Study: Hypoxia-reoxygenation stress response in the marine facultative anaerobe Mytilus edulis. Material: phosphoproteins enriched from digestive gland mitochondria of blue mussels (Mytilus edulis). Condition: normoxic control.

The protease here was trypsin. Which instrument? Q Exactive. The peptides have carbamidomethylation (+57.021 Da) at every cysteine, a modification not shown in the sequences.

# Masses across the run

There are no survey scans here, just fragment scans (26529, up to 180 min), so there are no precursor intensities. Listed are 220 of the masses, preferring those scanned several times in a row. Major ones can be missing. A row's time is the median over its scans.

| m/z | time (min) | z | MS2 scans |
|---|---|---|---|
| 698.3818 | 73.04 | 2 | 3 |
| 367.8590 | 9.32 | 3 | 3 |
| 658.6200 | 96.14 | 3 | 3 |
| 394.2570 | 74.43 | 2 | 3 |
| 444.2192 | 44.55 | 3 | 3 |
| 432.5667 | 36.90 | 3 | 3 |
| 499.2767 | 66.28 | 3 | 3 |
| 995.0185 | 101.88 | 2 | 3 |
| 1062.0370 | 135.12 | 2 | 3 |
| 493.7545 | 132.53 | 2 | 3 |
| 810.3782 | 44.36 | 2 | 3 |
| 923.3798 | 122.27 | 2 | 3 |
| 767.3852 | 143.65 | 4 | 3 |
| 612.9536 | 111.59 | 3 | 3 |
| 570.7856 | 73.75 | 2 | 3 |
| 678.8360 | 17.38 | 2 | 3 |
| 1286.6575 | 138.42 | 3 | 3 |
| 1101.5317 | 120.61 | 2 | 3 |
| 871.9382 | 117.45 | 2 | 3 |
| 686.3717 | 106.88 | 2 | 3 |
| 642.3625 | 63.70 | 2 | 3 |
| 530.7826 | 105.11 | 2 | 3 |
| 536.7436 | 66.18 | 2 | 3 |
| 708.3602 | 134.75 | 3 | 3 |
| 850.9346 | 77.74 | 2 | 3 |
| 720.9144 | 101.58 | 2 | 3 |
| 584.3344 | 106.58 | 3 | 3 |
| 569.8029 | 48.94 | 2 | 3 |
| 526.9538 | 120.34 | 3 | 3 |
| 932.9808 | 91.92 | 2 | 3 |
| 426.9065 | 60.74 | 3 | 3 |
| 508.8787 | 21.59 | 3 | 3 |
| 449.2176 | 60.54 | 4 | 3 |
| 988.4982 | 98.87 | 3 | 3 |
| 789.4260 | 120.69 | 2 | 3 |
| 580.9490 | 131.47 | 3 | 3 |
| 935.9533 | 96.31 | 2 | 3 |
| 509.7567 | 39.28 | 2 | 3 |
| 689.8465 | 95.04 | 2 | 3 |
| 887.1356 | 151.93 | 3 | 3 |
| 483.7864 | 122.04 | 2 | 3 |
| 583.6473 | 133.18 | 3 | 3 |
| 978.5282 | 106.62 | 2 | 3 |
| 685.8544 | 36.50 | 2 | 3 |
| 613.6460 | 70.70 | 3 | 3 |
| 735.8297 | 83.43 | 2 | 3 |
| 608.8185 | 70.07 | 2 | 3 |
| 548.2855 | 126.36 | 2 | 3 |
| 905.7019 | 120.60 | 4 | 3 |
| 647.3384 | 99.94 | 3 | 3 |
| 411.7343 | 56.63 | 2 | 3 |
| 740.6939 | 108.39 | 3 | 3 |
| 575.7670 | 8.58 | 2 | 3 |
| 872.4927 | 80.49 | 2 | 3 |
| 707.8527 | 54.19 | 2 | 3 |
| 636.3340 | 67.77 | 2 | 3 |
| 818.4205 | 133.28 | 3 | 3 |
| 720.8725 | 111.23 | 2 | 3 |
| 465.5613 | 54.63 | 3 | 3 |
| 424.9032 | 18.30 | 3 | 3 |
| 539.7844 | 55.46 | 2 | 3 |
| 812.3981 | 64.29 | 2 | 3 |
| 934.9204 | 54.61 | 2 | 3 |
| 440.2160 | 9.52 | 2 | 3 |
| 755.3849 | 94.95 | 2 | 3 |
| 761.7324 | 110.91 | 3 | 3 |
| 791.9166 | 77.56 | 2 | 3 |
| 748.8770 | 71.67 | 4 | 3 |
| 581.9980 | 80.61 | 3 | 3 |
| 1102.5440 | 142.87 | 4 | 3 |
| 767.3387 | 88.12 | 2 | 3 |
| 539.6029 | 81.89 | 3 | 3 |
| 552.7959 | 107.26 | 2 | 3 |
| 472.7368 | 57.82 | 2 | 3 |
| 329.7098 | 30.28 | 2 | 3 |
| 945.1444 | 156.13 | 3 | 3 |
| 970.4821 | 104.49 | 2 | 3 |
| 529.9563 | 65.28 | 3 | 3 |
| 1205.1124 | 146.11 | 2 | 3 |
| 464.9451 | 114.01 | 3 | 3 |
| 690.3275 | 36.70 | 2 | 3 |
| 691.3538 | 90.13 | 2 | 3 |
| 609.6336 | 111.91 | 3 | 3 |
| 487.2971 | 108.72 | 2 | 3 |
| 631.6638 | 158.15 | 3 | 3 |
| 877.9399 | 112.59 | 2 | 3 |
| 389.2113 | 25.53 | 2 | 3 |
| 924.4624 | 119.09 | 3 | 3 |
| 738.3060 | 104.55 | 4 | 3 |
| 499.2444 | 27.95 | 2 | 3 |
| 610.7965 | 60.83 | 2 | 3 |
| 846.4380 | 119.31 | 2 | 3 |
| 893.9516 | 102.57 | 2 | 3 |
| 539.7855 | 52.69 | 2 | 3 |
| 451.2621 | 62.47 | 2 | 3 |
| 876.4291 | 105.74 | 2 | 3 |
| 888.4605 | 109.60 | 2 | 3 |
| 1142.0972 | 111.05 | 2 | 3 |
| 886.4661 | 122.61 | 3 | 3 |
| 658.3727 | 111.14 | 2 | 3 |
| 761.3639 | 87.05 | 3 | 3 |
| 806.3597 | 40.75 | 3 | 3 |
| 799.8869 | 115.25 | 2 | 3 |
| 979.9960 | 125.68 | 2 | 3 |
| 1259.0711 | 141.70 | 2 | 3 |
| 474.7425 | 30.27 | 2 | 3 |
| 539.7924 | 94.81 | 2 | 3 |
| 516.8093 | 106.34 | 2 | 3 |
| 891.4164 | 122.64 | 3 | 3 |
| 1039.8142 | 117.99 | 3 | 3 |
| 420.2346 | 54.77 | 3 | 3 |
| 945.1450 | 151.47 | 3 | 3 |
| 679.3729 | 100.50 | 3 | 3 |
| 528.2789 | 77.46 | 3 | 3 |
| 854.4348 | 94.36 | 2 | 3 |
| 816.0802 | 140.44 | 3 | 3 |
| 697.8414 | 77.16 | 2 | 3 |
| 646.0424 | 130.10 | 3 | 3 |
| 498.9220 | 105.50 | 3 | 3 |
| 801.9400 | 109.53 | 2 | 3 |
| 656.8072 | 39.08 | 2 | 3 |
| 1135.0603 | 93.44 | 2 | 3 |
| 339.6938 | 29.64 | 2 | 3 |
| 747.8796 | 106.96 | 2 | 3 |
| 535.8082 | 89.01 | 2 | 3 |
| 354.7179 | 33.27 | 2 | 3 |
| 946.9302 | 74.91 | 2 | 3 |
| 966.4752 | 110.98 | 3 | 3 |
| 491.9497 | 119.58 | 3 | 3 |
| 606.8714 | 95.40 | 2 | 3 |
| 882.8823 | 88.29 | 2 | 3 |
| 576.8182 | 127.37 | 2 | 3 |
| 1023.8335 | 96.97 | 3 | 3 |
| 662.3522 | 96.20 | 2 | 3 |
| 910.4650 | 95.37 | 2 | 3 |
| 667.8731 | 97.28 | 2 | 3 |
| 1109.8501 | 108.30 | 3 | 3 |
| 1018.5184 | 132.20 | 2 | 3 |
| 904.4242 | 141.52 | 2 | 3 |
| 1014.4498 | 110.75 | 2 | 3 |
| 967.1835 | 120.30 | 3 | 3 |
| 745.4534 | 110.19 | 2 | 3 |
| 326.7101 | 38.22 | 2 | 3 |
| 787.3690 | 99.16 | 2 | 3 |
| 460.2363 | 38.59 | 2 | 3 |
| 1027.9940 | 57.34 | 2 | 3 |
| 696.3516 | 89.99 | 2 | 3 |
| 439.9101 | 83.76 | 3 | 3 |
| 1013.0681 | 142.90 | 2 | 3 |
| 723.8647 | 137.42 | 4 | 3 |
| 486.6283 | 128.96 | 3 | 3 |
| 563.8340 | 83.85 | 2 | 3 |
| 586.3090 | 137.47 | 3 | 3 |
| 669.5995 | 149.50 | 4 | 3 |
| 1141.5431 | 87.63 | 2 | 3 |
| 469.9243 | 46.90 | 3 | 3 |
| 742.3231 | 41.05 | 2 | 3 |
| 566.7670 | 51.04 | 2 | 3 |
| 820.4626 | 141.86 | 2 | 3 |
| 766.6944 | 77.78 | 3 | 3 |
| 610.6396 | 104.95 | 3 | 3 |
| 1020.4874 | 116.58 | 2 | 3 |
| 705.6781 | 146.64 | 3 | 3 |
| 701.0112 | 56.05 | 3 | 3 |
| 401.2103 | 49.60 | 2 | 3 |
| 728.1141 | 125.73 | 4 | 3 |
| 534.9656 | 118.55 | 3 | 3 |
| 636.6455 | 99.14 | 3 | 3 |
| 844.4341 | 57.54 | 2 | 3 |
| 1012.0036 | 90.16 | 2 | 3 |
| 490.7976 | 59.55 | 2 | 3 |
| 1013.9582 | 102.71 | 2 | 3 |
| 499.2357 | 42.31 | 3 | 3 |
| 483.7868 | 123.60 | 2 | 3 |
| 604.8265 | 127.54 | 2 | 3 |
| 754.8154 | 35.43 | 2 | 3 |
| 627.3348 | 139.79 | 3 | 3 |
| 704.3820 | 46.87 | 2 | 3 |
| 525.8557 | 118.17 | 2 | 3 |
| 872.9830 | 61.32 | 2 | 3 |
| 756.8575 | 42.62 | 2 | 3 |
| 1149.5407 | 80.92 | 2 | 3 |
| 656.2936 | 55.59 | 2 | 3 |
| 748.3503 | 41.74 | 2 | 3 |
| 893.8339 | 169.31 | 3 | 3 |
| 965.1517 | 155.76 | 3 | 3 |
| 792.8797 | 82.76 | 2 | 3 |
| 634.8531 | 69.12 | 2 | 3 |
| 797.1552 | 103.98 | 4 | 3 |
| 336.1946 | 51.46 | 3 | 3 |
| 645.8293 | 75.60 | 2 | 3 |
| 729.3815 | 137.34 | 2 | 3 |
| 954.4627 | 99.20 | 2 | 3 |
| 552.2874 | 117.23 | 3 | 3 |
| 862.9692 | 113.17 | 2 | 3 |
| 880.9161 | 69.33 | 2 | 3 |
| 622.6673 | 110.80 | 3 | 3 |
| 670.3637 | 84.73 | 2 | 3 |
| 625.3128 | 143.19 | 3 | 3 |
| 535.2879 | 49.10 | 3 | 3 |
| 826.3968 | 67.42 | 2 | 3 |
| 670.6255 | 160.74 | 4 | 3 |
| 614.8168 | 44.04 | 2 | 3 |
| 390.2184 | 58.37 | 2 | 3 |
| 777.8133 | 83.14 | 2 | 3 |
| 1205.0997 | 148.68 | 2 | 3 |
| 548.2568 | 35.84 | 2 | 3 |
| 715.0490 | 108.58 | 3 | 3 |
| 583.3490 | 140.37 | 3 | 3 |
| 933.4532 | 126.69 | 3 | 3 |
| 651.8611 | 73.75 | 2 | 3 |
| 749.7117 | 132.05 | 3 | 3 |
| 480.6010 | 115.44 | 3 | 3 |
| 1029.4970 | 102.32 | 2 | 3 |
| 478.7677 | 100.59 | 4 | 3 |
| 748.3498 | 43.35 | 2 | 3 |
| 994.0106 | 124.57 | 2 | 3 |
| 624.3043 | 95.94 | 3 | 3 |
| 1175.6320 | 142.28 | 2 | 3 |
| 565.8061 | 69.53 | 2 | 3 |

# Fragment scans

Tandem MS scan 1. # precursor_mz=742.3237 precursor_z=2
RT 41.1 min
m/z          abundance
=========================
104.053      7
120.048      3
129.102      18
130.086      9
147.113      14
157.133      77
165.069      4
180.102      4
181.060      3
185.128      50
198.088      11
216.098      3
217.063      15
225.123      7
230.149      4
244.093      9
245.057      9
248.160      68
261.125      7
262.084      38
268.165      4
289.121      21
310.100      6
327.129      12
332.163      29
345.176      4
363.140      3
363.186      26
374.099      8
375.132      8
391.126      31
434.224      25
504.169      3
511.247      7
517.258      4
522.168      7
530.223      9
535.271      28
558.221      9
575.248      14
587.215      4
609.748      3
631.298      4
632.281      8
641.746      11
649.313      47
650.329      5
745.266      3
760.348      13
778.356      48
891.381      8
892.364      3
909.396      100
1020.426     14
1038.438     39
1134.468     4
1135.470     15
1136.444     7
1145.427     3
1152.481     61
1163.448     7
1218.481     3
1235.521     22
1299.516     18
Candidate sequences:
- AIM(ox)NEMENTADTK, probability 99%
From: F-ATPase gamma subunit (MEDL_4040, A0A8S3PYB2)
Peak assignments:
909.396  y8
157.133  a2
248.160  y2
1152.481  y10
185.128  b2
778.356  y7
649.313  y6
1038.438  y9
262.084  M(ox)N internal
391.126  M(ox)NE internal
332.163  b3
535.271  y5
363.186  y3
434.224  y4
1235.521  y11-CH4SO
129.102  y1-H2O
1299.516  y11
147.113  y1
575.248  b5
1020.426  y9-H2O
760.348  y7-H2O
198.088  NT-H2O internal
641.746  y11-NH3++
130.086  y1-NH3
244.093  NE internal
558.221  b5-NH3
375.132  NEM internal
632.281  y6-NH3
891.381  y8-H2O
522.168  M(ox)NEM internal
261.125  IM(ox) internal
511.247  b5-CH4SO
104.053  imm. M
268.165  b3-CH4SO
517.258  y5-H2O
631.298  y6-H2O
345.176  y3-H2O
1134.468  y10-H2O
230.149  y2-H2O
892.364  y8-NH3
216.098  NT internal
1218.481  b11-H2O

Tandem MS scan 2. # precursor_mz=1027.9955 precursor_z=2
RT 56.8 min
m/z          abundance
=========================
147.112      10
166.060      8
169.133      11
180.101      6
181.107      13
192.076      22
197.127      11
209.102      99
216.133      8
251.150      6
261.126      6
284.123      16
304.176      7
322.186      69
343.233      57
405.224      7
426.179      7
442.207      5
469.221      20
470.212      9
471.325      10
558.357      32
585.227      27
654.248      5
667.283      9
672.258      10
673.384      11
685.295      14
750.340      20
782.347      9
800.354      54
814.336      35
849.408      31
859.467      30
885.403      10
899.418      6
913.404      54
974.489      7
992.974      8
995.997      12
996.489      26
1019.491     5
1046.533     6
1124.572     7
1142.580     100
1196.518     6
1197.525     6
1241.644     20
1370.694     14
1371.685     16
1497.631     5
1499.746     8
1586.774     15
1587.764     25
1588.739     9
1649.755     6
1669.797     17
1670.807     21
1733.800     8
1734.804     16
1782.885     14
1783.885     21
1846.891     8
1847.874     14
Candidate sequences:
- AHLM(ox)SEEVPADWDSKPVK, probability 99%
From: Protein disulfide-isomerase (MEDL_49254, A0A8S3TYR7)
Peak assignments:
1142.580  y10
209.102  b2
322.186  b3
343.233  y3
913.404  b8
814.336  b7
558.357  y5
849.408  b8-CH4SO
859.467  y7
585.227  PADWD internal
1587.764  y14 isotope
1783.885  y16-CH4SO isotope
1670.807  y15-CH4SO isotope
1241.644  y11
750.340  b7-CH4SO
469.221  b4
1669.797  y15-CH4SO
284.123  PAD internal
1586.774  y14
1370.694  y12
1782.885  y16-CH4SO
685.295  b6
181.107  a2
995.997  parent-CH4SO++
673.384  y6
197.127  VP internal
169.133  VP-CO internal
147.112  y1
672.258  PADWDS internal
471.325  y4
667.283  b6-H2O
1499.746  y13
216.133  SK internal
1846.891  y16
1733.800  y15
1124.572  y10-H2O
974.489  y8
405.224  b4-CH4SO
304.176  b3-H2O
1197.525  b11 isotope
1196.518  b11
251.150  HL internal
261.126  LM(ox) internal
1497.631  b13
1019.491  parent-NH3++

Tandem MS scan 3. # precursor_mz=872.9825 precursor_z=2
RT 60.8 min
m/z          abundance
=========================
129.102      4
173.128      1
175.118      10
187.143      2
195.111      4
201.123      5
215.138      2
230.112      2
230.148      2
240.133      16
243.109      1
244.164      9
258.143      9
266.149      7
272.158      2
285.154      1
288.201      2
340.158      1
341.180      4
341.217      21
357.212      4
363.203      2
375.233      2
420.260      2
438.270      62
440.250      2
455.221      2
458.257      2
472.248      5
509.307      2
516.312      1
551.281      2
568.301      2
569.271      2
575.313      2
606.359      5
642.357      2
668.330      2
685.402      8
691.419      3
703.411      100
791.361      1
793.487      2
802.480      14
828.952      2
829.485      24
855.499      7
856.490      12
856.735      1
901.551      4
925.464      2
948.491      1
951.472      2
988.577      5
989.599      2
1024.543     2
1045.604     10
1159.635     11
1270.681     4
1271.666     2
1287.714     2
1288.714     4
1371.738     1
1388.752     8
Candidate sequences:
- GSIVTQNGSVVPPAPPPK, probability 99%
From: proton-translocating NAD(P)(+) transhydrogenase (MEDL_67660, A0A8S3VMN0)
Peak assignments:
703.411  y7
438.270  y4
341.217  y3
240.133  b3-H2O
802.480  y8
1159.635  y12
1045.604  y11
258.143  b3
244.164  y2
1388.752  y14
266.149  PPA internal
201.123  SI internal
988.577  y10
606.359  y6
1270.681  y13-NH3
357.212  b4
901.551  y9
195.111  PP internal
129.102  y1-H2O
1288.714  y13 isotope
363.203  PPAP internal
1287.714  y13
230.112  TQ internal
420.260  y4-H2O
925.464  b10-H2O
440.250  b5-H2O
458.257  b5
509.307  y5
1024.543  b11-H2O
568.301  b6-H2O
230.148  a3
243.109  QN internal
1371.738  y14-NH3
173.128  SI-CO internal

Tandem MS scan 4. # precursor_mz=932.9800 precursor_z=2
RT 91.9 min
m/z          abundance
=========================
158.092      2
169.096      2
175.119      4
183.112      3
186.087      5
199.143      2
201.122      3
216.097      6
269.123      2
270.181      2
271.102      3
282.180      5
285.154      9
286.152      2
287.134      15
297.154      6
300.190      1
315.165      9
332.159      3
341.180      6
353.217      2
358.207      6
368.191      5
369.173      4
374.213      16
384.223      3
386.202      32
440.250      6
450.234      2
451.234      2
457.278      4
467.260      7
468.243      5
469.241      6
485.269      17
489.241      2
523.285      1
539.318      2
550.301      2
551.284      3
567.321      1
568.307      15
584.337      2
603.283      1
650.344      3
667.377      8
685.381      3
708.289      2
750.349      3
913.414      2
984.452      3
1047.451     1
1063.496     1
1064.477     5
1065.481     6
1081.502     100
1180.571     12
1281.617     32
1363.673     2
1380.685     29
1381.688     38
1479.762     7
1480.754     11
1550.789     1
Candidate sequences:
- VTNAVVTVPAYFNDAQR, probability 99%
From: HSPA5 (MEDL_40066, A0A8S3T5E1)
Peak assignments:
1081.502  y9
1381.688  y12 isotope
386.202  b4
1281.617  y11
1380.685  y12
485.269  b5
374.213  y3
287.134  TNA internal
1180.571  y10
1480.754  y13 isotope
315.165  b3
285.154  NAV internal
667.377  b7-H2O
1479.762  y13
467.260  b5-H2O
297.154  b3-H2O
358.207  a4
216.097  TN internal
1065.481  y9-NH3 isotope
468.243  b5-NH3
1064.477  y9-NH3
186.087  NA internal
368.191  b4-H2O
282.180  VVT-H2O internal
457.278  a5
369.173  b4-NH3
175.119  y1
384.223  NAVV internal
201.122  b2
685.381  b7
750.349  y6
332.159  PAY internal
183.112  b2-H2O
984.452  y8
584.337  b6
286.152  y2-NH3
169.096  PA internal
489.241  y4
158.092  y1-NH3
913.414  y7
270.181  AVV internal
269.123  TNA-H2O internal
199.143  VV internal
300.190  VVT internal
1063.496  y9-H2O
603.283  y5
1550.789  y14

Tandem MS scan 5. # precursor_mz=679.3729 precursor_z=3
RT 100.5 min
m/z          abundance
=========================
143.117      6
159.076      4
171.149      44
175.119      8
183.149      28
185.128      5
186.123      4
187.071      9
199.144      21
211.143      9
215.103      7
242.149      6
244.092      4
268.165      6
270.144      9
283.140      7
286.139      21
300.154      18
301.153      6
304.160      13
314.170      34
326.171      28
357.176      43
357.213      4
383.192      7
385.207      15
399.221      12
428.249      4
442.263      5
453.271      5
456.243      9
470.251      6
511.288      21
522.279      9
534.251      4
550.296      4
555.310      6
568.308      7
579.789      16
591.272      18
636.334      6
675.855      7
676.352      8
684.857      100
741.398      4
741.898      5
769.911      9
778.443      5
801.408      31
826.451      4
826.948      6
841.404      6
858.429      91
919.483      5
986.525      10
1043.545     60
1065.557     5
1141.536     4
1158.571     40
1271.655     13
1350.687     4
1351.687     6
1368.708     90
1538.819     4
Candidate sequences:
- VVDALGIPIDGKGPLGTEER, probability 99%
From: ATP synthase subunit alpha (MEDL_55948, A0A8S3UNN8)
Peak assignments:
684.857  y13++
858.429  y8
1368.708  y13
1043.545  y10
171.149  a2
357.176  DALG internal
1158.571  y11
314.170  b3
801.408  y7
326.171  PID internal
183.149  IP-CO internal
511.288  PIDGK internal
199.144  b2
286.139  VDA internal
591.272  y5
300.154  DAL internal
579.789  y11++
385.207  b4
1271.655  y12
304.160  y2
399.221  VDAL internal
986.525  y9
522.279  y10++
211.143  IP internal
769.911  y15++
187.071  DA internal
676.352  y13-H2O++ isotope
175.119  y1
383.192  PIDG internal
568.308  PIDGKG internal
675.855  y13-H2O++
215.103  VD internal
1351.687  y13-NH3
826.948  y16++ isotope
636.334  y12++
555.310  b6
841.404  y8-NH3
242.149  ALG internal
268.165  GIP internal
919.483  y18++
741.898  y14++ isotope
185.128  AL internal
186.123  GK internal
1350.687  y13-H2O
357.213  a4
741.398  y14++
826.451  y16++
1538.819  y15
1141.536  y11-NH3
534.251  y4
159.076  GT internal

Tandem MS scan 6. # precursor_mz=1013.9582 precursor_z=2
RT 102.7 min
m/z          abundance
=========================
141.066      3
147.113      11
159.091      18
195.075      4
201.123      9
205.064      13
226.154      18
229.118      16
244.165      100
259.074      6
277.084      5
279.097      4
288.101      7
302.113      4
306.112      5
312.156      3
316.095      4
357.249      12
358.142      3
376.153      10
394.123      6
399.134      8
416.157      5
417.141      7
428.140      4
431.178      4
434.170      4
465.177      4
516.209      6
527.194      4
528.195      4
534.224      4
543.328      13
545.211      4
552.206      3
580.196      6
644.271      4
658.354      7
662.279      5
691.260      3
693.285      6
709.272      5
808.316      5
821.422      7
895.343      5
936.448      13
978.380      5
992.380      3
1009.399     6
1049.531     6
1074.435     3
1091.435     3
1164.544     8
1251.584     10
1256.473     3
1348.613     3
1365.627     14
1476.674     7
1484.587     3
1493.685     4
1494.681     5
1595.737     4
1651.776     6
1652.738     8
Candidate sequences:
- VEM(ox)GTQNSDIDYDWIPK, probability 99%
From: Translocon-associated protein subunit alpha (MEDL_60177, A0A8S3V1R7)
Peak assignments:
244.165  y2
159.091  imm. W
226.154  y2-H2O
229.118  b2
1365.627  y11
543.328  y4
205.064  M(ox)G internal
936.448  y7
357.249  y3
147.113  y1
1251.584  y10
376.153  b3
201.123  a2
1164.544  y9
288.101  M(ox)GT-H2O internal
1476.674  y12-NH3
821.422  y6
658.354  y5
516.209  b5-H2O
1049.531  y8
394.123  DYD internal
1651.776  y14
259.074  EM(ox)-H2O internal
277.084  EM(ox) internal
662.279  b6
1494.681  y12 isotope
978.380  b9
306.112  M(ox)GT internal
465.177  YDW internal
279.097  DY internal
644.271  b6-H2O
1493.685  y12
534.224  b5
302.113  DW internal
431.178  SDID internal
434.170  M(ox)GTQ internal
1484.587  b13
312.156  b3-CH4SO
1074.435  b10-NH3
358.142  b3-H2O
1348.613  y11-NH3

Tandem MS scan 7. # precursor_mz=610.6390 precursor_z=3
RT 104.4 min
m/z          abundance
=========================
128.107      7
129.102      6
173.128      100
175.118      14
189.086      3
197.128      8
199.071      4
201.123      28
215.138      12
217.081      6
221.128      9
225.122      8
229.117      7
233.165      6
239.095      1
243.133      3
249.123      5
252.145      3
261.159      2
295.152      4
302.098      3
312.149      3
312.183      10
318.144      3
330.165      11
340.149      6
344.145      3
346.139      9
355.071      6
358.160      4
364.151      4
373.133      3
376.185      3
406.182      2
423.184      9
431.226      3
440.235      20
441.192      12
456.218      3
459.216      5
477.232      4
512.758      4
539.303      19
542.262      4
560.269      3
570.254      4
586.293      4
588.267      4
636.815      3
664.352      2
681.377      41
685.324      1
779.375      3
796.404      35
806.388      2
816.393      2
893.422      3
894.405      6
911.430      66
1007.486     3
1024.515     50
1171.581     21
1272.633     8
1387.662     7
Candidate sequences:
- TVELDTFLDDAAVQHR, probability 99%
From: Actin-modulator (MEDL_13851, A0A8S3QXW2)
Peak assignments:
173.128  a2
911.430  y8
1024.515  y9
681.377  y6
796.404  y7
201.123  b2
1171.581  y10
440.235  y3
539.303  y4
175.118  y1
215.138  EL-CO internal
330.165  b3
221.128  TF-CO internal
346.139  DTF-H2O internal
1272.633  y11
225.122  EL-H2O internal
1387.662  y12
229.117  VE internal
340.149  ELD-H2O internal
894.405  y8-NH3
217.081  DT internal
233.165  FL-CO internal
249.123  TF internal
199.071  DT-H2O internal
364.151  DTF internal
512.758  y9++
358.160  ELD internal
295.152  y2-NH3
477.232  LDTF internal
586.293  y10++
189.086  DT-CO internal
376.185  FLD internal
893.422  y8-H2O
456.218  y8++
373.133  DDAA internal
636.815  y11++
243.133  EL internal
302.098  DDA internal
1007.486  y9-NH3
779.375  y7-NH3
344.145  LDD internal
664.352  y6-NH3
261.159  FL internal
806.388  b7
685.324  y12-H2O++

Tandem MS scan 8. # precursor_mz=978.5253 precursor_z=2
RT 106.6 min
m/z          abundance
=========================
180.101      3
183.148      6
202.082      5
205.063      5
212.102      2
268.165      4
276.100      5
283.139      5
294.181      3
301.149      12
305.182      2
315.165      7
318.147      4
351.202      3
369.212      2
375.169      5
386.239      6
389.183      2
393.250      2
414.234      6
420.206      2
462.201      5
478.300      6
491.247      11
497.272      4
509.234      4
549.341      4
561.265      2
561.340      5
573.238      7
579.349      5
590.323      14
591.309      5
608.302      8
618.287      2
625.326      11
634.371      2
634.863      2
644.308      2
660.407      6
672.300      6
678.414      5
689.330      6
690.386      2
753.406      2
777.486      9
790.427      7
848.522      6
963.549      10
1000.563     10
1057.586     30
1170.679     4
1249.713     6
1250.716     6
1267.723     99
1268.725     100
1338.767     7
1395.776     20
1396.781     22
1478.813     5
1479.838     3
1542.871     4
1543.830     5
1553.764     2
Candidate sequences:
- VSNLM(ox)GAPLGPLTVVADSAK, probability 99%
From: Dolichyl-diphosphooligosaccharide--protein glycosyltransferase subunit 2 (MEDL_56107, A0A8S3UP20)
Peak assignments:
1268.725  y13 isotope
1267.723  y13
1057.586  y11
1396.781  y15 isotope
1395.776  y15
590.323  y6
301.149  b3
491.247  y5
625.326  b7-CH4SO
1000.563  y10
790.427  y8
1338.767  y14
315.165  SNL internal
672.300  b7-NH3
478.300  PLGPL internal
386.239  a4
1250.716  y13-NH3
689.330  b7
1249.713  y13-H2O
414.234  b4
283.139  b3-H2O
205.063  M(ox)G internal
276.100  M(ox)GA internal
462.201  SNLM(ox) internal
375.169  NLM(ox) internal
1478.813  y16-CH4SO
202.082  SN internal
579.349  PLGPLT internal
268.165  PLG internal
318.147  LM(ox)G internal
497.272  b5-CH4SO
1170.679  y12
305.182  y3
420.206  y4
389.183  LM(ox)GA internal
561.265  b5
618.287  b6
634.371  y13++
369.212  GPLT internal

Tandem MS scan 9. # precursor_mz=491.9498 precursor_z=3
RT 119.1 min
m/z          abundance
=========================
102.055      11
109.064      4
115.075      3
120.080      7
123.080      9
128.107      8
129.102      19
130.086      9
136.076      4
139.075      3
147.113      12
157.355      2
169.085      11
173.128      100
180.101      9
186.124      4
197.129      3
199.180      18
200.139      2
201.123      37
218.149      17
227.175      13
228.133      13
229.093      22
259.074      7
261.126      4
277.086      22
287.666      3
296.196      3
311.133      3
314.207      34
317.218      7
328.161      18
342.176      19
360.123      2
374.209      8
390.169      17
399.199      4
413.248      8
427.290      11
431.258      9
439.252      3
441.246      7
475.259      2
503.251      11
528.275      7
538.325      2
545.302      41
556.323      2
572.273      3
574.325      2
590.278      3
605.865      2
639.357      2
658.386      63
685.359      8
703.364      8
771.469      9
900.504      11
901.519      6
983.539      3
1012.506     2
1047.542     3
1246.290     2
Candidate sequences:
- TVLIM(ox)ELINNVAK, probability 99%
From: ATP synthase subunit beta (Q6PTH6)
Peak assignments:
173.128  a2
658.386  y6
545.302  y5
201.123  b2
314.207  b3
277.086  M(ox)E internal
229.093  NN internal
129.102  y1-H2O
342.176  INN internal
199.180  LI-CO internal
328.161  NNV internal
390.169  IM(ox)E internal
218.149  y2
228.133  IN internal
227.175  LI internal
147.113  y1
102.055  imm. E
427.290  b4
900.504  y8
503.251  LIM(ox)E internal
771.469  y7
130.086  y1-NH3
431.258  y4
413.248  y4-H2O
685.359  b6-H2O
374.209  LIM(ox) internal
703.364  b6
259.074  M(ox)E-H2O internal
441.246  INNV internal
317.218  y3
528.275  y5-NH3
399.199  NNVA internal
261.126  IM(ox) internal
1047.542  y9
296.196  b3-H2O
574.325  b5
200.139  y2-H2O

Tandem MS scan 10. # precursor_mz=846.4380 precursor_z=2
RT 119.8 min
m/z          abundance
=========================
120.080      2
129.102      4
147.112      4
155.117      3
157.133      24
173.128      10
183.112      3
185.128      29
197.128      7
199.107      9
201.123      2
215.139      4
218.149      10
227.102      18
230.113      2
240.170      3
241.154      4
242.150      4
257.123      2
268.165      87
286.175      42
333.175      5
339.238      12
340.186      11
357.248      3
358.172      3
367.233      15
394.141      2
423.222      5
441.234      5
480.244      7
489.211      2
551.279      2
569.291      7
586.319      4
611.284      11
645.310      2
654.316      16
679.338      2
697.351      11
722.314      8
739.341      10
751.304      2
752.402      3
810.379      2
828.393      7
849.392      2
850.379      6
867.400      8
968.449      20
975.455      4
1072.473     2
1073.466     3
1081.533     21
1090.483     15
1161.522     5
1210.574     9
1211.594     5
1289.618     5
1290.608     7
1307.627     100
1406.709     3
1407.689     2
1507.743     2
Candidate sequences:
- ALTVPELTQQMFDAK, probability 99%
From: Tubulin beta chain (MEDL_13752, A0A8S3QW63)
Peak assignments:
1307.627  y11
268.165  b3-H2O
286.175  b3
185.128  b2
157.133  a2
1081.533  y9
968.449  y8
227.102  PE internal
654.316  y11++
367.233  b4-H2O
611.284  y5
340.186  PEL internal
697.351  PELTQQ internal
739.341  y6
218.149  y2
1210.574  y10
199.107  PE-CO internal
867.400  y7
722.314  y6-NH3
197.128  VP internal
1290.608  y11-NH3
569.291  PELTQ internal
480.244  y4
850.379  y7-NH3
441.234  PELT internal
333.175  y3
1289.618  y11-H2O
129.102  y1-H2O
215.139  LT internal
147.112  y1
358.172  TQQ internal
849.392  y7-H2O
394.141  MFD internal
201.123  y2-NH3
645.310  y11-H2O++
1507.743  y13
230.113  TQ internal
489.211  TQQM internal
257.123  QQ internal
120.080  imm. F

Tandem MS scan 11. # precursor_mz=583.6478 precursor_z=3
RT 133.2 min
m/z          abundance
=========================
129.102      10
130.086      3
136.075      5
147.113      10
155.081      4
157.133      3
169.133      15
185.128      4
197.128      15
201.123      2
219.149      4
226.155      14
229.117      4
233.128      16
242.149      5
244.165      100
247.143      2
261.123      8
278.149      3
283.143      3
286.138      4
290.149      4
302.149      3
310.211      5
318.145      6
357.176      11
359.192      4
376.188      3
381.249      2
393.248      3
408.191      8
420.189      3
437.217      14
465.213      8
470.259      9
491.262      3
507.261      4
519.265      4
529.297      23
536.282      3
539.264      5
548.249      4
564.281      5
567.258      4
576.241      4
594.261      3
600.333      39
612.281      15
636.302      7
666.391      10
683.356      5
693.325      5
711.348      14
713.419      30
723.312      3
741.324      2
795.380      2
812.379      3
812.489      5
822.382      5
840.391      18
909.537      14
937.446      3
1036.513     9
Candidate sequences:
- FGPYFVEPVIAGLDPK, probability 99%
From: Proteasome subunit beta (MEDL_2024, A0A8S3PRZ5)
Peak assignments:
244.165  y2
600.333  y6
713.419  y7
529.297  y5
840.391  b7
233.128  PY-CO internal
612.281  b5
169.133  PV-CO internal
197.128  PV internal
437.217  a4
711.348  b6
909.537  y9
226.155  y2-H2O
357.176  AGLD internal
129.102  y1-H2O
147.113  y1
1036.513  b9
408.191  PYF internal
261.123  PY internal
465.213  b4
636.302  PYFVE internal
318.145  GPY internal
683.356  a6
310.211  PVI internal
242.149  IAG internal
822.382  b7-H2O
812.489  y8
136.075  imm. Y
359.192  y3
507.261  PYFV internal
219.149  FV-CO internal
185.128  IA internal
229.117  VE internal
155.081  GP internal
286.138  GLD internal
937.446  b8
157.133  IA-CO internal
302.149  b3
376.188  FVE internal
130.086  y1-NH3
247.143  FV internal
381.249  PVIA internal
201.123  VE-CO internal

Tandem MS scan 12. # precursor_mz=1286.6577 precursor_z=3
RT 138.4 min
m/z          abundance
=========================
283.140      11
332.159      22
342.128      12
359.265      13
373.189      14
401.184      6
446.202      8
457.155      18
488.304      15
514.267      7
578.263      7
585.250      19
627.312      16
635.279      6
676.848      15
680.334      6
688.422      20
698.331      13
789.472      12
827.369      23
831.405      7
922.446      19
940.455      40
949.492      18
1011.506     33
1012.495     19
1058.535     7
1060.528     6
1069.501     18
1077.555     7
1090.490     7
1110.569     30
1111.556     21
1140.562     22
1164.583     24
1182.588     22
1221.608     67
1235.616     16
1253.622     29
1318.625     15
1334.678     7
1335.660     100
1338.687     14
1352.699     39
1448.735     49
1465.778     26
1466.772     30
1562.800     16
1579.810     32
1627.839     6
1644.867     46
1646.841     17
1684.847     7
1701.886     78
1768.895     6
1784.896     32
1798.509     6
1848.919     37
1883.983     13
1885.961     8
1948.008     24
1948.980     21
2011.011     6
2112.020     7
Candidate sequences:
- ELPDEDKIELAVINPAYVM(ox)GPVINGSQCTSLEIVK, probability 99%
From: NAD-dependent epimerase/dehydratase domain-containing protein (MEDL_32712, A0A8S3SEA7)
Peak assignments:
1335.660  y12
1701.886  y16
1221.608  y11
1448.735  y13
1644.867  y15
940.455  b8
1352.699  b12
1848.919  y17
1579.810  b14
1466.772  b13 isotope
1253.622  b11
1465.778  b13
1948.008  y18
1164.583  y10
827.369  b7
1182.588  b10
332.159  PAY internal
688.422  y6
585.250  PDEDK internal
922.446  b8-H2O
949.492  y8
457.155  PDED internal
1069.501  b9
1562.800  b14-NH3
1235.616  b11-H2O
627.312  b11++
1318.625  y12-NH3
676.848  b12++
488.304  y4
1338.687  y25++
698.331  PDEDKI internal
1883.983  y18-CH4SO
359.265  y3
789.472  y7
342.128  PDE internal
283.140  NPA internal
446.202  NPAY internal
1684.847  y16-NH3
1334.678  b12-H2O
1077.555  y9
578.263  PAYVM(ox) internal
1627.839  y15-NH3
401.184  VM(ox)GP internal
1060.528  y9-NH3
635.279  PAYVM(ox)G internal

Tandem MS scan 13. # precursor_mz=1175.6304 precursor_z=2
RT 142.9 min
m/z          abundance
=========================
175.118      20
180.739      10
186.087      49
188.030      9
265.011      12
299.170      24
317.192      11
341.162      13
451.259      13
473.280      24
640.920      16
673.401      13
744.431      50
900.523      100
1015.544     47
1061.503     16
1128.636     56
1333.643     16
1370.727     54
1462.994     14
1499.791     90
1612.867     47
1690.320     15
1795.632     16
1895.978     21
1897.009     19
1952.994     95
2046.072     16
Candidate sequences:
- ANIVGPWIENQLDGVASIGVAAR, probability 99%
From: F-actin cross-linking protein (MEDL_7186, A0A8S3Q5J1)
Peak assignments:
900.523  y10
1952.994  y19
1499.791  y15
1128.636  y12
1370.727  y14
744.431  y8
186.087  b2
1015.544  y11
1612.867  y16
473.280  y5
299.170  b3
1895.978  y18
175.118  y1
673.401  y7
341.162  GPW internal
317.192  y3

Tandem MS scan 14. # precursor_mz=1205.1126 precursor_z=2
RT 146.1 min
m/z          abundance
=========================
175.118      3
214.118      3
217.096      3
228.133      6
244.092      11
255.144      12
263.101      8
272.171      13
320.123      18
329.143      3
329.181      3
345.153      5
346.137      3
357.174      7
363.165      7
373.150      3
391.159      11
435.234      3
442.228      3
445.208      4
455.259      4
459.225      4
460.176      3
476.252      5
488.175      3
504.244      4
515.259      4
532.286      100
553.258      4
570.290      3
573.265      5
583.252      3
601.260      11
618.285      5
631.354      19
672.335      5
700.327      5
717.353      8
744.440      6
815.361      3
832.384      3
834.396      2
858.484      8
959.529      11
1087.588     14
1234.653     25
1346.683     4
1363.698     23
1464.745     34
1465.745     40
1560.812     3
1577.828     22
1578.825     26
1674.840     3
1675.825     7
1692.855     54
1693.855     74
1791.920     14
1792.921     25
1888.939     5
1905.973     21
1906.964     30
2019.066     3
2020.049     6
Candidate sequences:
- FDGALNVDLTEFQTNLVPYPR, probability 99%
From: Tubulin alpha chain (MEDL_40652, A0A8S3TAK1)
Peak assignments:
532.286  y4
1693.855  y14 isotope
1692.855  y14
1465.745  y12 isotope
1464.745  y12
1906.964  y16 isotope
1578.825  y13 isotope
1792.921  y15 isotope
1234.653  y10
1363.698  y11
1577.828  y13
1905.973  y16
631.354  y5
320.123  b3
1791.920  y15
1087.588  y9
272.171  y2
255.144  y2-NH3
601.260  b6-NH3
391.159  b4
244.092  DGA internal
959.529  y8
858.484  y7
717.353  b7
263.101  b2
1675.825  y14-NH3
363.165  a4
357.174  DGAL internal
744.440  y6
228.133  LN internal
700.327  b7-NH3
618.285  b6
476.252  a5
1888.939  y16-NH3
515.259  y4-NH3
504.244  b5
175.118  y1
442.228  LNVD internal
1674.840  y14-H2O
329.143  NVD internal
2019.066  y17
329.181  TNL internal
435.234  y3
373.150  b4-H2O
1560.812  y13-NH3
815.361  b8-NH3
832.384  b8
214.118  NV internal

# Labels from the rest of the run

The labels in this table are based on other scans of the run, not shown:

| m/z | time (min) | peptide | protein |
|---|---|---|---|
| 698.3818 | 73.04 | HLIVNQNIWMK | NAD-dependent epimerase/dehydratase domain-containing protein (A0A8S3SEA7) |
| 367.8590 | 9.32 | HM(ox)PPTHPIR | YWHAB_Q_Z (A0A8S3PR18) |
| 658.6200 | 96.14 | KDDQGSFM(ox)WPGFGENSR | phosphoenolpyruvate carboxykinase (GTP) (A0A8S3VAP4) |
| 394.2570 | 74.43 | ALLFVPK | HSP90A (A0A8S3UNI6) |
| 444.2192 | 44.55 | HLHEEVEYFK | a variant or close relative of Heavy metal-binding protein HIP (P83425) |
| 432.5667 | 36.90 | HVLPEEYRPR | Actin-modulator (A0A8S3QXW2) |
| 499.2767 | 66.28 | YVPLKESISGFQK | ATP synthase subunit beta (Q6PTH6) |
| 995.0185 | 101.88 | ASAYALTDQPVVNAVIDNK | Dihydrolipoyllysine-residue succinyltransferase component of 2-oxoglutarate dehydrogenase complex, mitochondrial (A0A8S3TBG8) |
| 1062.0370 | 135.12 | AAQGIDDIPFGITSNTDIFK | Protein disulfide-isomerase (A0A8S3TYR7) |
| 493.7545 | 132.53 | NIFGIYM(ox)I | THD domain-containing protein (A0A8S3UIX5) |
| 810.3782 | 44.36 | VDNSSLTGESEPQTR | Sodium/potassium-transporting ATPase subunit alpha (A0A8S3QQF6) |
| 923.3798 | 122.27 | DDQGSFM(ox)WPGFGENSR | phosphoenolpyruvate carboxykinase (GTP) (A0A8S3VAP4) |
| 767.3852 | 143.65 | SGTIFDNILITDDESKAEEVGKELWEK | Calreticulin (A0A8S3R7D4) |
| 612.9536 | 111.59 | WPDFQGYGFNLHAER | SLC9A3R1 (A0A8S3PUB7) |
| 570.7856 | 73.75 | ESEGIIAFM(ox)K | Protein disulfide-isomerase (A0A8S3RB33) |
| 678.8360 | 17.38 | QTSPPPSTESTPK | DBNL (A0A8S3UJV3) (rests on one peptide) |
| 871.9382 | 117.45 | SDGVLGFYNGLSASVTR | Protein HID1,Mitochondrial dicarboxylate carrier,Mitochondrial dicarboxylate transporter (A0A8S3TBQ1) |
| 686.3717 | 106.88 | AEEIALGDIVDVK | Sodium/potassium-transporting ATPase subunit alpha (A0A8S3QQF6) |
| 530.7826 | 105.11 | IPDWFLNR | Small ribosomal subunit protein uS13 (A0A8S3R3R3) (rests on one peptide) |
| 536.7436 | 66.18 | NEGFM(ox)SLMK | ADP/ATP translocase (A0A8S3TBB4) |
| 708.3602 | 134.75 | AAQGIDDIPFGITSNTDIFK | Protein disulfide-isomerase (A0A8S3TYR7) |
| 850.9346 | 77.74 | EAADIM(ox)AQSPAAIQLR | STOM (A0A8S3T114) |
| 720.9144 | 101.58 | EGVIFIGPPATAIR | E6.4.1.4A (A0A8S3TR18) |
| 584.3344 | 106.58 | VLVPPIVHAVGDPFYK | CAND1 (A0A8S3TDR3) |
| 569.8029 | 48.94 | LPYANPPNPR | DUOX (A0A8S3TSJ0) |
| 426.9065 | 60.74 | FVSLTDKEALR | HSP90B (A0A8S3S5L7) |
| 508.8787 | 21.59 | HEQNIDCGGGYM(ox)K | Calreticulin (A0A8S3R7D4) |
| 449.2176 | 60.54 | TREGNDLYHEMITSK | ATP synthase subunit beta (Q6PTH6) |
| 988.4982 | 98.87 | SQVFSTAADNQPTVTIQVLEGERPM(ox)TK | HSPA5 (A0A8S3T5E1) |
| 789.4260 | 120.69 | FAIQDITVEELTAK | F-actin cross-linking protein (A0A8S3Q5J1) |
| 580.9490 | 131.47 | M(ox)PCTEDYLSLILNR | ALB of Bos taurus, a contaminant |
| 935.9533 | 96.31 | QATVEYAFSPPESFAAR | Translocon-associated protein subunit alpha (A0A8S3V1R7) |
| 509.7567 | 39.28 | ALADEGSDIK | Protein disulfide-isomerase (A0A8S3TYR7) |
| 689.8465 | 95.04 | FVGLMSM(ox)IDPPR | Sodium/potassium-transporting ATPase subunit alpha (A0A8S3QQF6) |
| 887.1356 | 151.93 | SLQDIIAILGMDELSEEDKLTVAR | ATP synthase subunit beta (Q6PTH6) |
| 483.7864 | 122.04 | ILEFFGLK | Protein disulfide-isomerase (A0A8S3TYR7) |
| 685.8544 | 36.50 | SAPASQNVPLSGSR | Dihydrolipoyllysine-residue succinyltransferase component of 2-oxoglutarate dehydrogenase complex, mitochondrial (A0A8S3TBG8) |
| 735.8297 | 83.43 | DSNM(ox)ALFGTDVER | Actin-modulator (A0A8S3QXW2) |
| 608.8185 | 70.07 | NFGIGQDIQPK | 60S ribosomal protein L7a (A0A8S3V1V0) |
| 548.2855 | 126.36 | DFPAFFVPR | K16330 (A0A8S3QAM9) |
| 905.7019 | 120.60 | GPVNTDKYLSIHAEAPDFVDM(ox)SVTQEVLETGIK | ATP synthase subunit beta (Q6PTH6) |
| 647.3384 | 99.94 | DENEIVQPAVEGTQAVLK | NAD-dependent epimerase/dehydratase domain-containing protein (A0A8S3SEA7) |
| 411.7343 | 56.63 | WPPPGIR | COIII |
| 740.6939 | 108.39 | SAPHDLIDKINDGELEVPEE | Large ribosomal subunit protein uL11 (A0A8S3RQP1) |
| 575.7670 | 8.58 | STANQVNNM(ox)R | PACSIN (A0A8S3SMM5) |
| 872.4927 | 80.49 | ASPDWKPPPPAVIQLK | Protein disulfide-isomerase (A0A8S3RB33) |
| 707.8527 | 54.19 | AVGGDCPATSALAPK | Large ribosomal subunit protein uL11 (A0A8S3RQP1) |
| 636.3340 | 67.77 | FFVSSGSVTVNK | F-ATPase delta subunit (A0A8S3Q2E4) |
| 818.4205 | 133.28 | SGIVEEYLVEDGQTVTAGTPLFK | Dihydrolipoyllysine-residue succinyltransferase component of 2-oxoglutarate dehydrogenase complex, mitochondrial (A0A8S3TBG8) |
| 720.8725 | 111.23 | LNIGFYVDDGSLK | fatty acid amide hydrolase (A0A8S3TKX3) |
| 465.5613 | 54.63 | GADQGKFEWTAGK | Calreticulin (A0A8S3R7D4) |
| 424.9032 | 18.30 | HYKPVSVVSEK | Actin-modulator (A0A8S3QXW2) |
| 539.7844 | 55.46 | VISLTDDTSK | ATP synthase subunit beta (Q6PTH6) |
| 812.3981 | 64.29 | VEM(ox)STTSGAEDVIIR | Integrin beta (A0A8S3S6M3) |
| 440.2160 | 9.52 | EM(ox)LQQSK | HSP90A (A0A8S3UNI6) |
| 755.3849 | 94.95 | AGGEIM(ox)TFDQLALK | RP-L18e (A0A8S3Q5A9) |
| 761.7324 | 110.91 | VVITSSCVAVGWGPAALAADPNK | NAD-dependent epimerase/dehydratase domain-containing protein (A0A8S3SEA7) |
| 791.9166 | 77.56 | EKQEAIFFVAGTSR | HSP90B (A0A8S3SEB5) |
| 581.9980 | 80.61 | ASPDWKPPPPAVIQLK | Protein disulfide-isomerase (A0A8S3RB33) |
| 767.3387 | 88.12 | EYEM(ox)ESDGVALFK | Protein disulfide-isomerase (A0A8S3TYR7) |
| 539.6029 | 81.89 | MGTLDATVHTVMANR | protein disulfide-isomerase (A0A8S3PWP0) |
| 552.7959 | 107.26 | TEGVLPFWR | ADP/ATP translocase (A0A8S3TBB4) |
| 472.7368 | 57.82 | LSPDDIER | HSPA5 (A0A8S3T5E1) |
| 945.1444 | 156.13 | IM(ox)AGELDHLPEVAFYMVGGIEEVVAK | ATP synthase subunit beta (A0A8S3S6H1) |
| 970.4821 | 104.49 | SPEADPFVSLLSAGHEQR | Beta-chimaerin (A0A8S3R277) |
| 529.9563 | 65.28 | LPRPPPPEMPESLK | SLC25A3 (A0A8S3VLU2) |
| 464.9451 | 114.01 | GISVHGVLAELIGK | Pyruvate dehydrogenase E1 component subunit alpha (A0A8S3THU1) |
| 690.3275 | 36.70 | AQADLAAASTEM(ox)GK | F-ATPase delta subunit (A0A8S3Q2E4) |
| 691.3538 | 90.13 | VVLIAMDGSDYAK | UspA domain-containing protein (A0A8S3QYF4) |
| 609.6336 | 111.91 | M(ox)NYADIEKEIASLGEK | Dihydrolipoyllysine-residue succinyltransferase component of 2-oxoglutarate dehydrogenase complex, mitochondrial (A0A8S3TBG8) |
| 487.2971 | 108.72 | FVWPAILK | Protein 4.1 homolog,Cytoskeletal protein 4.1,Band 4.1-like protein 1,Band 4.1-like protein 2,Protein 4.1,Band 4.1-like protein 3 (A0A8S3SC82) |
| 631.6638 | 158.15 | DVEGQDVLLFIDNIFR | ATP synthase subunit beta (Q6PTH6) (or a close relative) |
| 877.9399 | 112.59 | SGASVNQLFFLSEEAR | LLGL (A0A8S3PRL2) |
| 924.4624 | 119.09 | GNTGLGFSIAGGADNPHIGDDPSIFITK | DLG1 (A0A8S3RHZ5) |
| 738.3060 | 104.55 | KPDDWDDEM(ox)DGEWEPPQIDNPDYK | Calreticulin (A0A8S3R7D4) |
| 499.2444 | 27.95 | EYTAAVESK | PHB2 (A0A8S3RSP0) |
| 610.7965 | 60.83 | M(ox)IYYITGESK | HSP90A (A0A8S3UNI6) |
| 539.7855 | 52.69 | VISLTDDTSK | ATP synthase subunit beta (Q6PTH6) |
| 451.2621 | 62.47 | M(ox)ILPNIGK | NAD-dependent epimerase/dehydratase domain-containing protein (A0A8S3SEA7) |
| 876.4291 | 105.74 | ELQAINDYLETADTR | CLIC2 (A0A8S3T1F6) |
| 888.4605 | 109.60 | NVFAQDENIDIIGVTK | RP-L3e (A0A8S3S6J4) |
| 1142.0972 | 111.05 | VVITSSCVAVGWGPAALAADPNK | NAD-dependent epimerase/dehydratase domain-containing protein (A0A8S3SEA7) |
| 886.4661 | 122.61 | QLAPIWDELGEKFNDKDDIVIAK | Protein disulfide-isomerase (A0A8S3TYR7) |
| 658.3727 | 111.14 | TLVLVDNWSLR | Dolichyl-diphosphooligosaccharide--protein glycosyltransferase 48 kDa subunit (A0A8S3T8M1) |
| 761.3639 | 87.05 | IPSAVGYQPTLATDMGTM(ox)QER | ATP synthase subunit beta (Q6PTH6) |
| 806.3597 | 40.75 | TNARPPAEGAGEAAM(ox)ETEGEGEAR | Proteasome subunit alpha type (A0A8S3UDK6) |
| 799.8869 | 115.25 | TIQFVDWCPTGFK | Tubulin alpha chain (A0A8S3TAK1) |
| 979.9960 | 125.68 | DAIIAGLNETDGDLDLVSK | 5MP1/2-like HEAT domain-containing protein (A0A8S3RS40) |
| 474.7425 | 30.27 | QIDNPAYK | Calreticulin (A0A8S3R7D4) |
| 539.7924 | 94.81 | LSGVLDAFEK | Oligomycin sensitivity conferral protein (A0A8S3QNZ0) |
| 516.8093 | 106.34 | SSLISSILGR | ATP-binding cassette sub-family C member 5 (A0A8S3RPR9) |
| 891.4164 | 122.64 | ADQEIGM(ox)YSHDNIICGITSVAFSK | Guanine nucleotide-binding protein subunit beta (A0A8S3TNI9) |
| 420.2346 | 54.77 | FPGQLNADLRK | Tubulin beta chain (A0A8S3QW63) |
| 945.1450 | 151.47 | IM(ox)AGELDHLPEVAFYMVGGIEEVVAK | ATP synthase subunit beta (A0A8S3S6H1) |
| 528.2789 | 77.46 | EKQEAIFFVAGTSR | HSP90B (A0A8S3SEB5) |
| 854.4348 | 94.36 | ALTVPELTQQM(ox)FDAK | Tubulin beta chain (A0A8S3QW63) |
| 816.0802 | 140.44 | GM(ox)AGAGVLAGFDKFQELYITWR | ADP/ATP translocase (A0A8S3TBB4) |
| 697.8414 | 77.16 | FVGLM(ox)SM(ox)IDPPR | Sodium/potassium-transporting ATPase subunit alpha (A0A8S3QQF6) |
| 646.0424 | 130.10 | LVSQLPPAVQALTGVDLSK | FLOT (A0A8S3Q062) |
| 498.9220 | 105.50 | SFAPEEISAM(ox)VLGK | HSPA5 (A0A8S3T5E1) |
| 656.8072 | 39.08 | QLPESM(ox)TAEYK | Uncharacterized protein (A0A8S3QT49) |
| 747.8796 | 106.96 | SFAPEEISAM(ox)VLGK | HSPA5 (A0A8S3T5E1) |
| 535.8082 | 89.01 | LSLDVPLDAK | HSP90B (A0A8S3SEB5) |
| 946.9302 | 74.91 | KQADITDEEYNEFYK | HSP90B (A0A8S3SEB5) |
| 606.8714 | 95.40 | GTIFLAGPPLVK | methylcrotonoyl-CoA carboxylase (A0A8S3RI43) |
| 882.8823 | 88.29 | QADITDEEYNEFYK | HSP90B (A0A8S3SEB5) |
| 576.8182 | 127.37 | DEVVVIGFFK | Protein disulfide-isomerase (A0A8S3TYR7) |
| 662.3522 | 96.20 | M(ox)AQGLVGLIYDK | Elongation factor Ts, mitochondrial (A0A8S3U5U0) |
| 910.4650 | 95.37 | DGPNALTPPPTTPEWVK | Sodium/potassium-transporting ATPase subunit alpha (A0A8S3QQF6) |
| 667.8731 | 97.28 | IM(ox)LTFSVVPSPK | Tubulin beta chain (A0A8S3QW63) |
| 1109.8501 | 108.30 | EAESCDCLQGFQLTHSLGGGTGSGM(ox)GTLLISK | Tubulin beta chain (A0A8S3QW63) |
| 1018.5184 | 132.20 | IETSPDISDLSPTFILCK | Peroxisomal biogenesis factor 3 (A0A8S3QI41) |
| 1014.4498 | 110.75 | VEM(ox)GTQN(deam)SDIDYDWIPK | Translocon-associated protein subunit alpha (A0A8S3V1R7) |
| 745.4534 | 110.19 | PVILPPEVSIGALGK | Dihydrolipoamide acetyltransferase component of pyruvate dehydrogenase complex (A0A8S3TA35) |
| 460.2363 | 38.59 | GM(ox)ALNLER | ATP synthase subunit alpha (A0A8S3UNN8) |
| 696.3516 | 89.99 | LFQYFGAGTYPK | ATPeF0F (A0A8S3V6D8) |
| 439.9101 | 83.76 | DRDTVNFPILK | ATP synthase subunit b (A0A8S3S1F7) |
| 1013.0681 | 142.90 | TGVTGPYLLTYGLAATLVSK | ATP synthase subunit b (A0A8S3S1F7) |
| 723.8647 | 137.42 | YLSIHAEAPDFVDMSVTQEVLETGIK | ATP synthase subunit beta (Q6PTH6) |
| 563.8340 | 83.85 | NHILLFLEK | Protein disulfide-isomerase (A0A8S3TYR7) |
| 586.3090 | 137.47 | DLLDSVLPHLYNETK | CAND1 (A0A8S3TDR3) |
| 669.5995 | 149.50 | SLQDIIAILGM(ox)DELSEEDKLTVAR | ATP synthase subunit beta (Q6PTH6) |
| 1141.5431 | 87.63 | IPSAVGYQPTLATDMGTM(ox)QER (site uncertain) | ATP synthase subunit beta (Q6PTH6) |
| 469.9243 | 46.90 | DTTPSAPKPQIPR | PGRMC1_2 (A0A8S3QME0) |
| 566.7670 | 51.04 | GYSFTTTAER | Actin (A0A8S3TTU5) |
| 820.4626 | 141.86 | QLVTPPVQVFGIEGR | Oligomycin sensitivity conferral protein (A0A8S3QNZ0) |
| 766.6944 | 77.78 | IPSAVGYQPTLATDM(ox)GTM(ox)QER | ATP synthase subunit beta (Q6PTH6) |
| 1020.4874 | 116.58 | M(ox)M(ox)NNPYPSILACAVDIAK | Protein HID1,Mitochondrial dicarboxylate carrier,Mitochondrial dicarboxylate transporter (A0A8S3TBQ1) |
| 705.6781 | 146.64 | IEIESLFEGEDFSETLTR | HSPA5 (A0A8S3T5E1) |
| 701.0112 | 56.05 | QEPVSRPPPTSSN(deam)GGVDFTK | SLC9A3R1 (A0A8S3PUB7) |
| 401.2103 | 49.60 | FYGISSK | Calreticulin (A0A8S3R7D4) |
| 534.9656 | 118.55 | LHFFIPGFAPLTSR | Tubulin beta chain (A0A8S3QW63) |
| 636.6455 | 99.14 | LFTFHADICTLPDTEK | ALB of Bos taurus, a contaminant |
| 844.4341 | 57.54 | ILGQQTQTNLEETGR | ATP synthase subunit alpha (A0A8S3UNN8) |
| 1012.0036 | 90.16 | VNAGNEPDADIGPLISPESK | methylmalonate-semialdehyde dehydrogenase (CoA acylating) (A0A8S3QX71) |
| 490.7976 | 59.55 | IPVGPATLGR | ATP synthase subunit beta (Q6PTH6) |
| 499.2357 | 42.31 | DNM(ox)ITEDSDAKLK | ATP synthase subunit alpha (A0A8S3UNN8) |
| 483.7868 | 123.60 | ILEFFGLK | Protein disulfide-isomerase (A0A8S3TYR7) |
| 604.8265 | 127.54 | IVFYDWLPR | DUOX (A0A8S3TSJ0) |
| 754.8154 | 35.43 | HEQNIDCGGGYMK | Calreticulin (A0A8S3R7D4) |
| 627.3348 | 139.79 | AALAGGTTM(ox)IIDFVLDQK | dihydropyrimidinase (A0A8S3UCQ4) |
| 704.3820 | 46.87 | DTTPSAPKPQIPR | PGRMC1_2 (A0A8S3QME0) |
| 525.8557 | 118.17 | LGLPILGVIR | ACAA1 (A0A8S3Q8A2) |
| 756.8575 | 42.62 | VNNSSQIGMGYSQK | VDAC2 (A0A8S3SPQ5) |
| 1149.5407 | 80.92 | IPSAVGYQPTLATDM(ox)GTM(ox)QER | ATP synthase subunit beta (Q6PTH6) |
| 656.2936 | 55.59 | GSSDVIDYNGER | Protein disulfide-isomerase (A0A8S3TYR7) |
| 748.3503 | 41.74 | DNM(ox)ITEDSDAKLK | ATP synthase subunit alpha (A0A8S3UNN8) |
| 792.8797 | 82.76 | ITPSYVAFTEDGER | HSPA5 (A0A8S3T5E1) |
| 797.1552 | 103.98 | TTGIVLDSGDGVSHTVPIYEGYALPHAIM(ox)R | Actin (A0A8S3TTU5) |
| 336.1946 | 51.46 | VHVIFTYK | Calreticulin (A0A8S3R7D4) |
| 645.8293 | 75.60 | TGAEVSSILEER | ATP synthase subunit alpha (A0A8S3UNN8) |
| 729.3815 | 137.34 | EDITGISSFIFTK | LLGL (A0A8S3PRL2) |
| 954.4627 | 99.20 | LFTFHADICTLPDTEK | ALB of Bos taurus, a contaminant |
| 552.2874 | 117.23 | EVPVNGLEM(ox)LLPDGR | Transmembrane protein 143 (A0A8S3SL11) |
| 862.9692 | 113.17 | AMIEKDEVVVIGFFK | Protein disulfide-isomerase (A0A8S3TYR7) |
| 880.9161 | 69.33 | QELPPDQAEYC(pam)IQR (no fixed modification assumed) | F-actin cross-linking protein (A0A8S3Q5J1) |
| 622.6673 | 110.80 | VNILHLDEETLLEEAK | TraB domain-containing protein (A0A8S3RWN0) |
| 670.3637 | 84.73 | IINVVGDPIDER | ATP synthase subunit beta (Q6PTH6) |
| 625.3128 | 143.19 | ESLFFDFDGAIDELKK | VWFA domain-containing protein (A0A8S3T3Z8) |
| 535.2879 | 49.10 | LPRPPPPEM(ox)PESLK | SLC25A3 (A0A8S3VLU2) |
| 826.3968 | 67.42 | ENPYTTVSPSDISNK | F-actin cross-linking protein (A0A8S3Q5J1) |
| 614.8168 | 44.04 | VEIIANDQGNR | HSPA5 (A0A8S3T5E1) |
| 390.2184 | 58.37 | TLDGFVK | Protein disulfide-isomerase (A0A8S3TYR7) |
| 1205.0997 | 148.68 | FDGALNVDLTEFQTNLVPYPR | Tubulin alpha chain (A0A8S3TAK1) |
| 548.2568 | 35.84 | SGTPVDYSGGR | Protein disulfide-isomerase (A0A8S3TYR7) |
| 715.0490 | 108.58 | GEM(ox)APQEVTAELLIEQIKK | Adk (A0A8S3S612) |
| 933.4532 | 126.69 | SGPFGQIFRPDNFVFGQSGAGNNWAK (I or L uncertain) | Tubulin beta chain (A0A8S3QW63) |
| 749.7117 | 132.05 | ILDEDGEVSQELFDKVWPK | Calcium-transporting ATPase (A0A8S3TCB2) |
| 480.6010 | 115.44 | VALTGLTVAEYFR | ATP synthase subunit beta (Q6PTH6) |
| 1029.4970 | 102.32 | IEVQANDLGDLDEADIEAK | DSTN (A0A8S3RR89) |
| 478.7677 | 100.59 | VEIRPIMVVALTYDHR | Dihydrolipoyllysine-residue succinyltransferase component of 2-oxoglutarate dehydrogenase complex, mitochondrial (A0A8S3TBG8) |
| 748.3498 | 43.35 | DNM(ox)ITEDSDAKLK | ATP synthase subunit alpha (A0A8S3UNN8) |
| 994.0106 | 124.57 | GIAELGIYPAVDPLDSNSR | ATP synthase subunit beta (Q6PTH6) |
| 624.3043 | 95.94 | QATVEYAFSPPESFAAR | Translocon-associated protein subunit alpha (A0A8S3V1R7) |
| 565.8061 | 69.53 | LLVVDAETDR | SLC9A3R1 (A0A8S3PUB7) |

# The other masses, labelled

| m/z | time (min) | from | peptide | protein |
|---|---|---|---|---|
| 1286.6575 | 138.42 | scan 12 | ELPDEDKIELAVINPAYVM(ox)GPVINGSQCTSLEIVK | NAD-dependent epimerase/dehydratase domain-containing protein (A0A8S3SEA7) |
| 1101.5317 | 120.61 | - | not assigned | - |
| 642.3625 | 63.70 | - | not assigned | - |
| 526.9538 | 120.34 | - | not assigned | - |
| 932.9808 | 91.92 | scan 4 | VTNAVVTVPAYFNDAQR | HSPA5 (A0A8S3T5E1) |
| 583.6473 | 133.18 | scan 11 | FGPYFVEPVIAGLDPK | Proteasome subunit beta (A0A8S3PRZ5) |
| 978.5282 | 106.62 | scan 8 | VSNLM(ox)GAPLGPLTVVADSAK | Dolichyl-diphosphooligosaccharide--protein glycosyltransferase subunit 2 (A0A8S3UP20) |
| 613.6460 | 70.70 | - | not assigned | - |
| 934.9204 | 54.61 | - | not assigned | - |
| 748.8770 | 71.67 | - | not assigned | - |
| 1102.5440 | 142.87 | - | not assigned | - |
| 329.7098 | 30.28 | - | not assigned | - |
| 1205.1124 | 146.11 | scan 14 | FDGALNVDLTEFQTNLVPYPR | Tubulin alpha chain (A0A8S3TAK1) |
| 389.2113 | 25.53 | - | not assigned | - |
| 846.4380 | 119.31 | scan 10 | ALTVPELTQQMFDAK | Tubulin beta chain (A0A8S3QW63) |
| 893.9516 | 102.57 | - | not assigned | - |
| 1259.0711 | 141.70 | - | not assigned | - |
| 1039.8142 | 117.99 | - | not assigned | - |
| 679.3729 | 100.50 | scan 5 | VVDALGIPIDGKGPLGTEER | ATP synthase subunit alpha (A0A8S3UNN8) |
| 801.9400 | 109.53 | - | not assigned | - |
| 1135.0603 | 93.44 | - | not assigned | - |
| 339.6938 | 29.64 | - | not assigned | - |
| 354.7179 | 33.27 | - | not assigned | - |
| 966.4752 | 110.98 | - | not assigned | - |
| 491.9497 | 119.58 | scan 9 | TVLIM(ox)ELINNVAK | ATP synthase subunit beta (Q6PTH6) |
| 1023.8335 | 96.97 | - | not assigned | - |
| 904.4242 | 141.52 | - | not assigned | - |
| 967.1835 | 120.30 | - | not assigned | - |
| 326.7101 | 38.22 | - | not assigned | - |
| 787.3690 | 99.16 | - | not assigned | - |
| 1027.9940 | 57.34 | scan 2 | AHLM(ox)SEEVPADWDSKPVK | Protein disulfide-isomerase (A0A8S3TYR7) |
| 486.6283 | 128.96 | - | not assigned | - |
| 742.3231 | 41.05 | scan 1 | AIM(ox)NEMENTADTK | F-ATPase gamma subunit (A0A8S3PYB2) |
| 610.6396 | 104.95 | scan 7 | TVELDTFLDDAAVQHR | Actin-modulator (A0A8S3QXW2) |
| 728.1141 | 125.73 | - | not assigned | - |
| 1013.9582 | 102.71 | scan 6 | VEM(ox)GTQNSDIDYDWIPK | Translocon-associated protein subunit alpha (A0A8S3V1R7) |
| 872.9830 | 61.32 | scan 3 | GSIVTQNGSVVPPAPPPK | proton-translocating NAD(P)(+) transhydrogenase (A0A8S3VMN0) |
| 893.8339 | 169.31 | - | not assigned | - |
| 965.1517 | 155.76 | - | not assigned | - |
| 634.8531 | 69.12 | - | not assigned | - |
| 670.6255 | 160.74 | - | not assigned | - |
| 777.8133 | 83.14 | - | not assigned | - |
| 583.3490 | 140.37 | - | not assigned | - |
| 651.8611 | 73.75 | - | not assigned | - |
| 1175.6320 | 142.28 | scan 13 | ANIVGPWIENQLDGVASIGVAAR | F-actin cross-linking protein (A0A8S3Q5J1) |

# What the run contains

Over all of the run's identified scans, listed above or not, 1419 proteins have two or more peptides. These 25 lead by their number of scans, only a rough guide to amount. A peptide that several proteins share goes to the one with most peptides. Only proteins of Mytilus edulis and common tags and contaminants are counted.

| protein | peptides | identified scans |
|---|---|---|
| ATP synthase subunit beta (Q6PTH6) | 36 | 727 |
| Protein disulfide-isomerase (MEDL_49254, A0A8S3TYR7) | 55 | 699 |
| ATP synthase subunit alpha (MEDL_55948, A0A8S3UNN8) | 48 | 629 |
| Calreticulin (MEDL_18512, A0A8S3R7D4) | 35 | 319 |
| Tubulin beta chain (MEDL_13752, A0A8S3QW63) | 38 | 207 |
| HSP90B (MEDL_30224, A0A8S3SEB5) | 42 | 174 |
| Tubulin alpha chain (MEDL_40652, A0A8S3TAK1) | 31 | 170 |
| HSPA5 (MEDL_40066, A0A8S3T5E1) | 45 | 163 |
| F-actin cross-linking protein (MEDL_7186, A0A8S3Q5J1) | 54 | 147 |
| ADP/ATP translocase (MEDL_43957, A0A8S3TBB4) | 19 | 140 |
| NAD-dependent epimerase/dehydratase domain-containing protein (MEDL_32712, A0A8S3SEA7) | 41 | 125 |
| Sodium/potassium-transporting ATPase subunit alpha (MEDL_12632, A0A8S3QQF6) | 53 | 121 |
| Actin (MEDL_45787, A0A8S3TTU5) | 37 | 116 |
| HSP90A (MEDL_57432, A0A8S3UNI6) | 43 | 95 |
| ATP synthase subunit beta (MEDL_31158, A0A8S3S6H1) | 2 | 81 |
| Major vault protein (MEDL_1285, A0A8S3PP89) | 47 | 79 |
| LLGL (MEDL_1869, A0A8S3PRL2) | 42 | 78 |
| SLC9A3R1 (MEDL_3036, A0A8S3PUB7) | 33 | 76 |
| Albumin (ALB, P02769, Bos taurus), a common contaminant | 37 | 72 |
| HSP90B (MEDL_30204, A0A8S3S5L7) | 29 | 72 |
| SPTA (MEDL_68691, A0A8S3VPY6) | 58 | 68 |
| ATP synthase subunit b (MEDL_26226, A0A8S3S1F7) | 11 | 61 |
| pyruvate carboxylase (MEDL_25754, A0A8S3RTJ0) | 37 | 59 |
| Dihydrolipoyllysine-residue succinyltransferase component of 2-oxoglutarate dehydrogenase complex, mitochondrial (MEDL_41700, A0A8S3TBG8) | 18 | 59 |
| Spectrin beta chain (MEDL_33066, A0A8S3SLQ4) | 44 | 57 |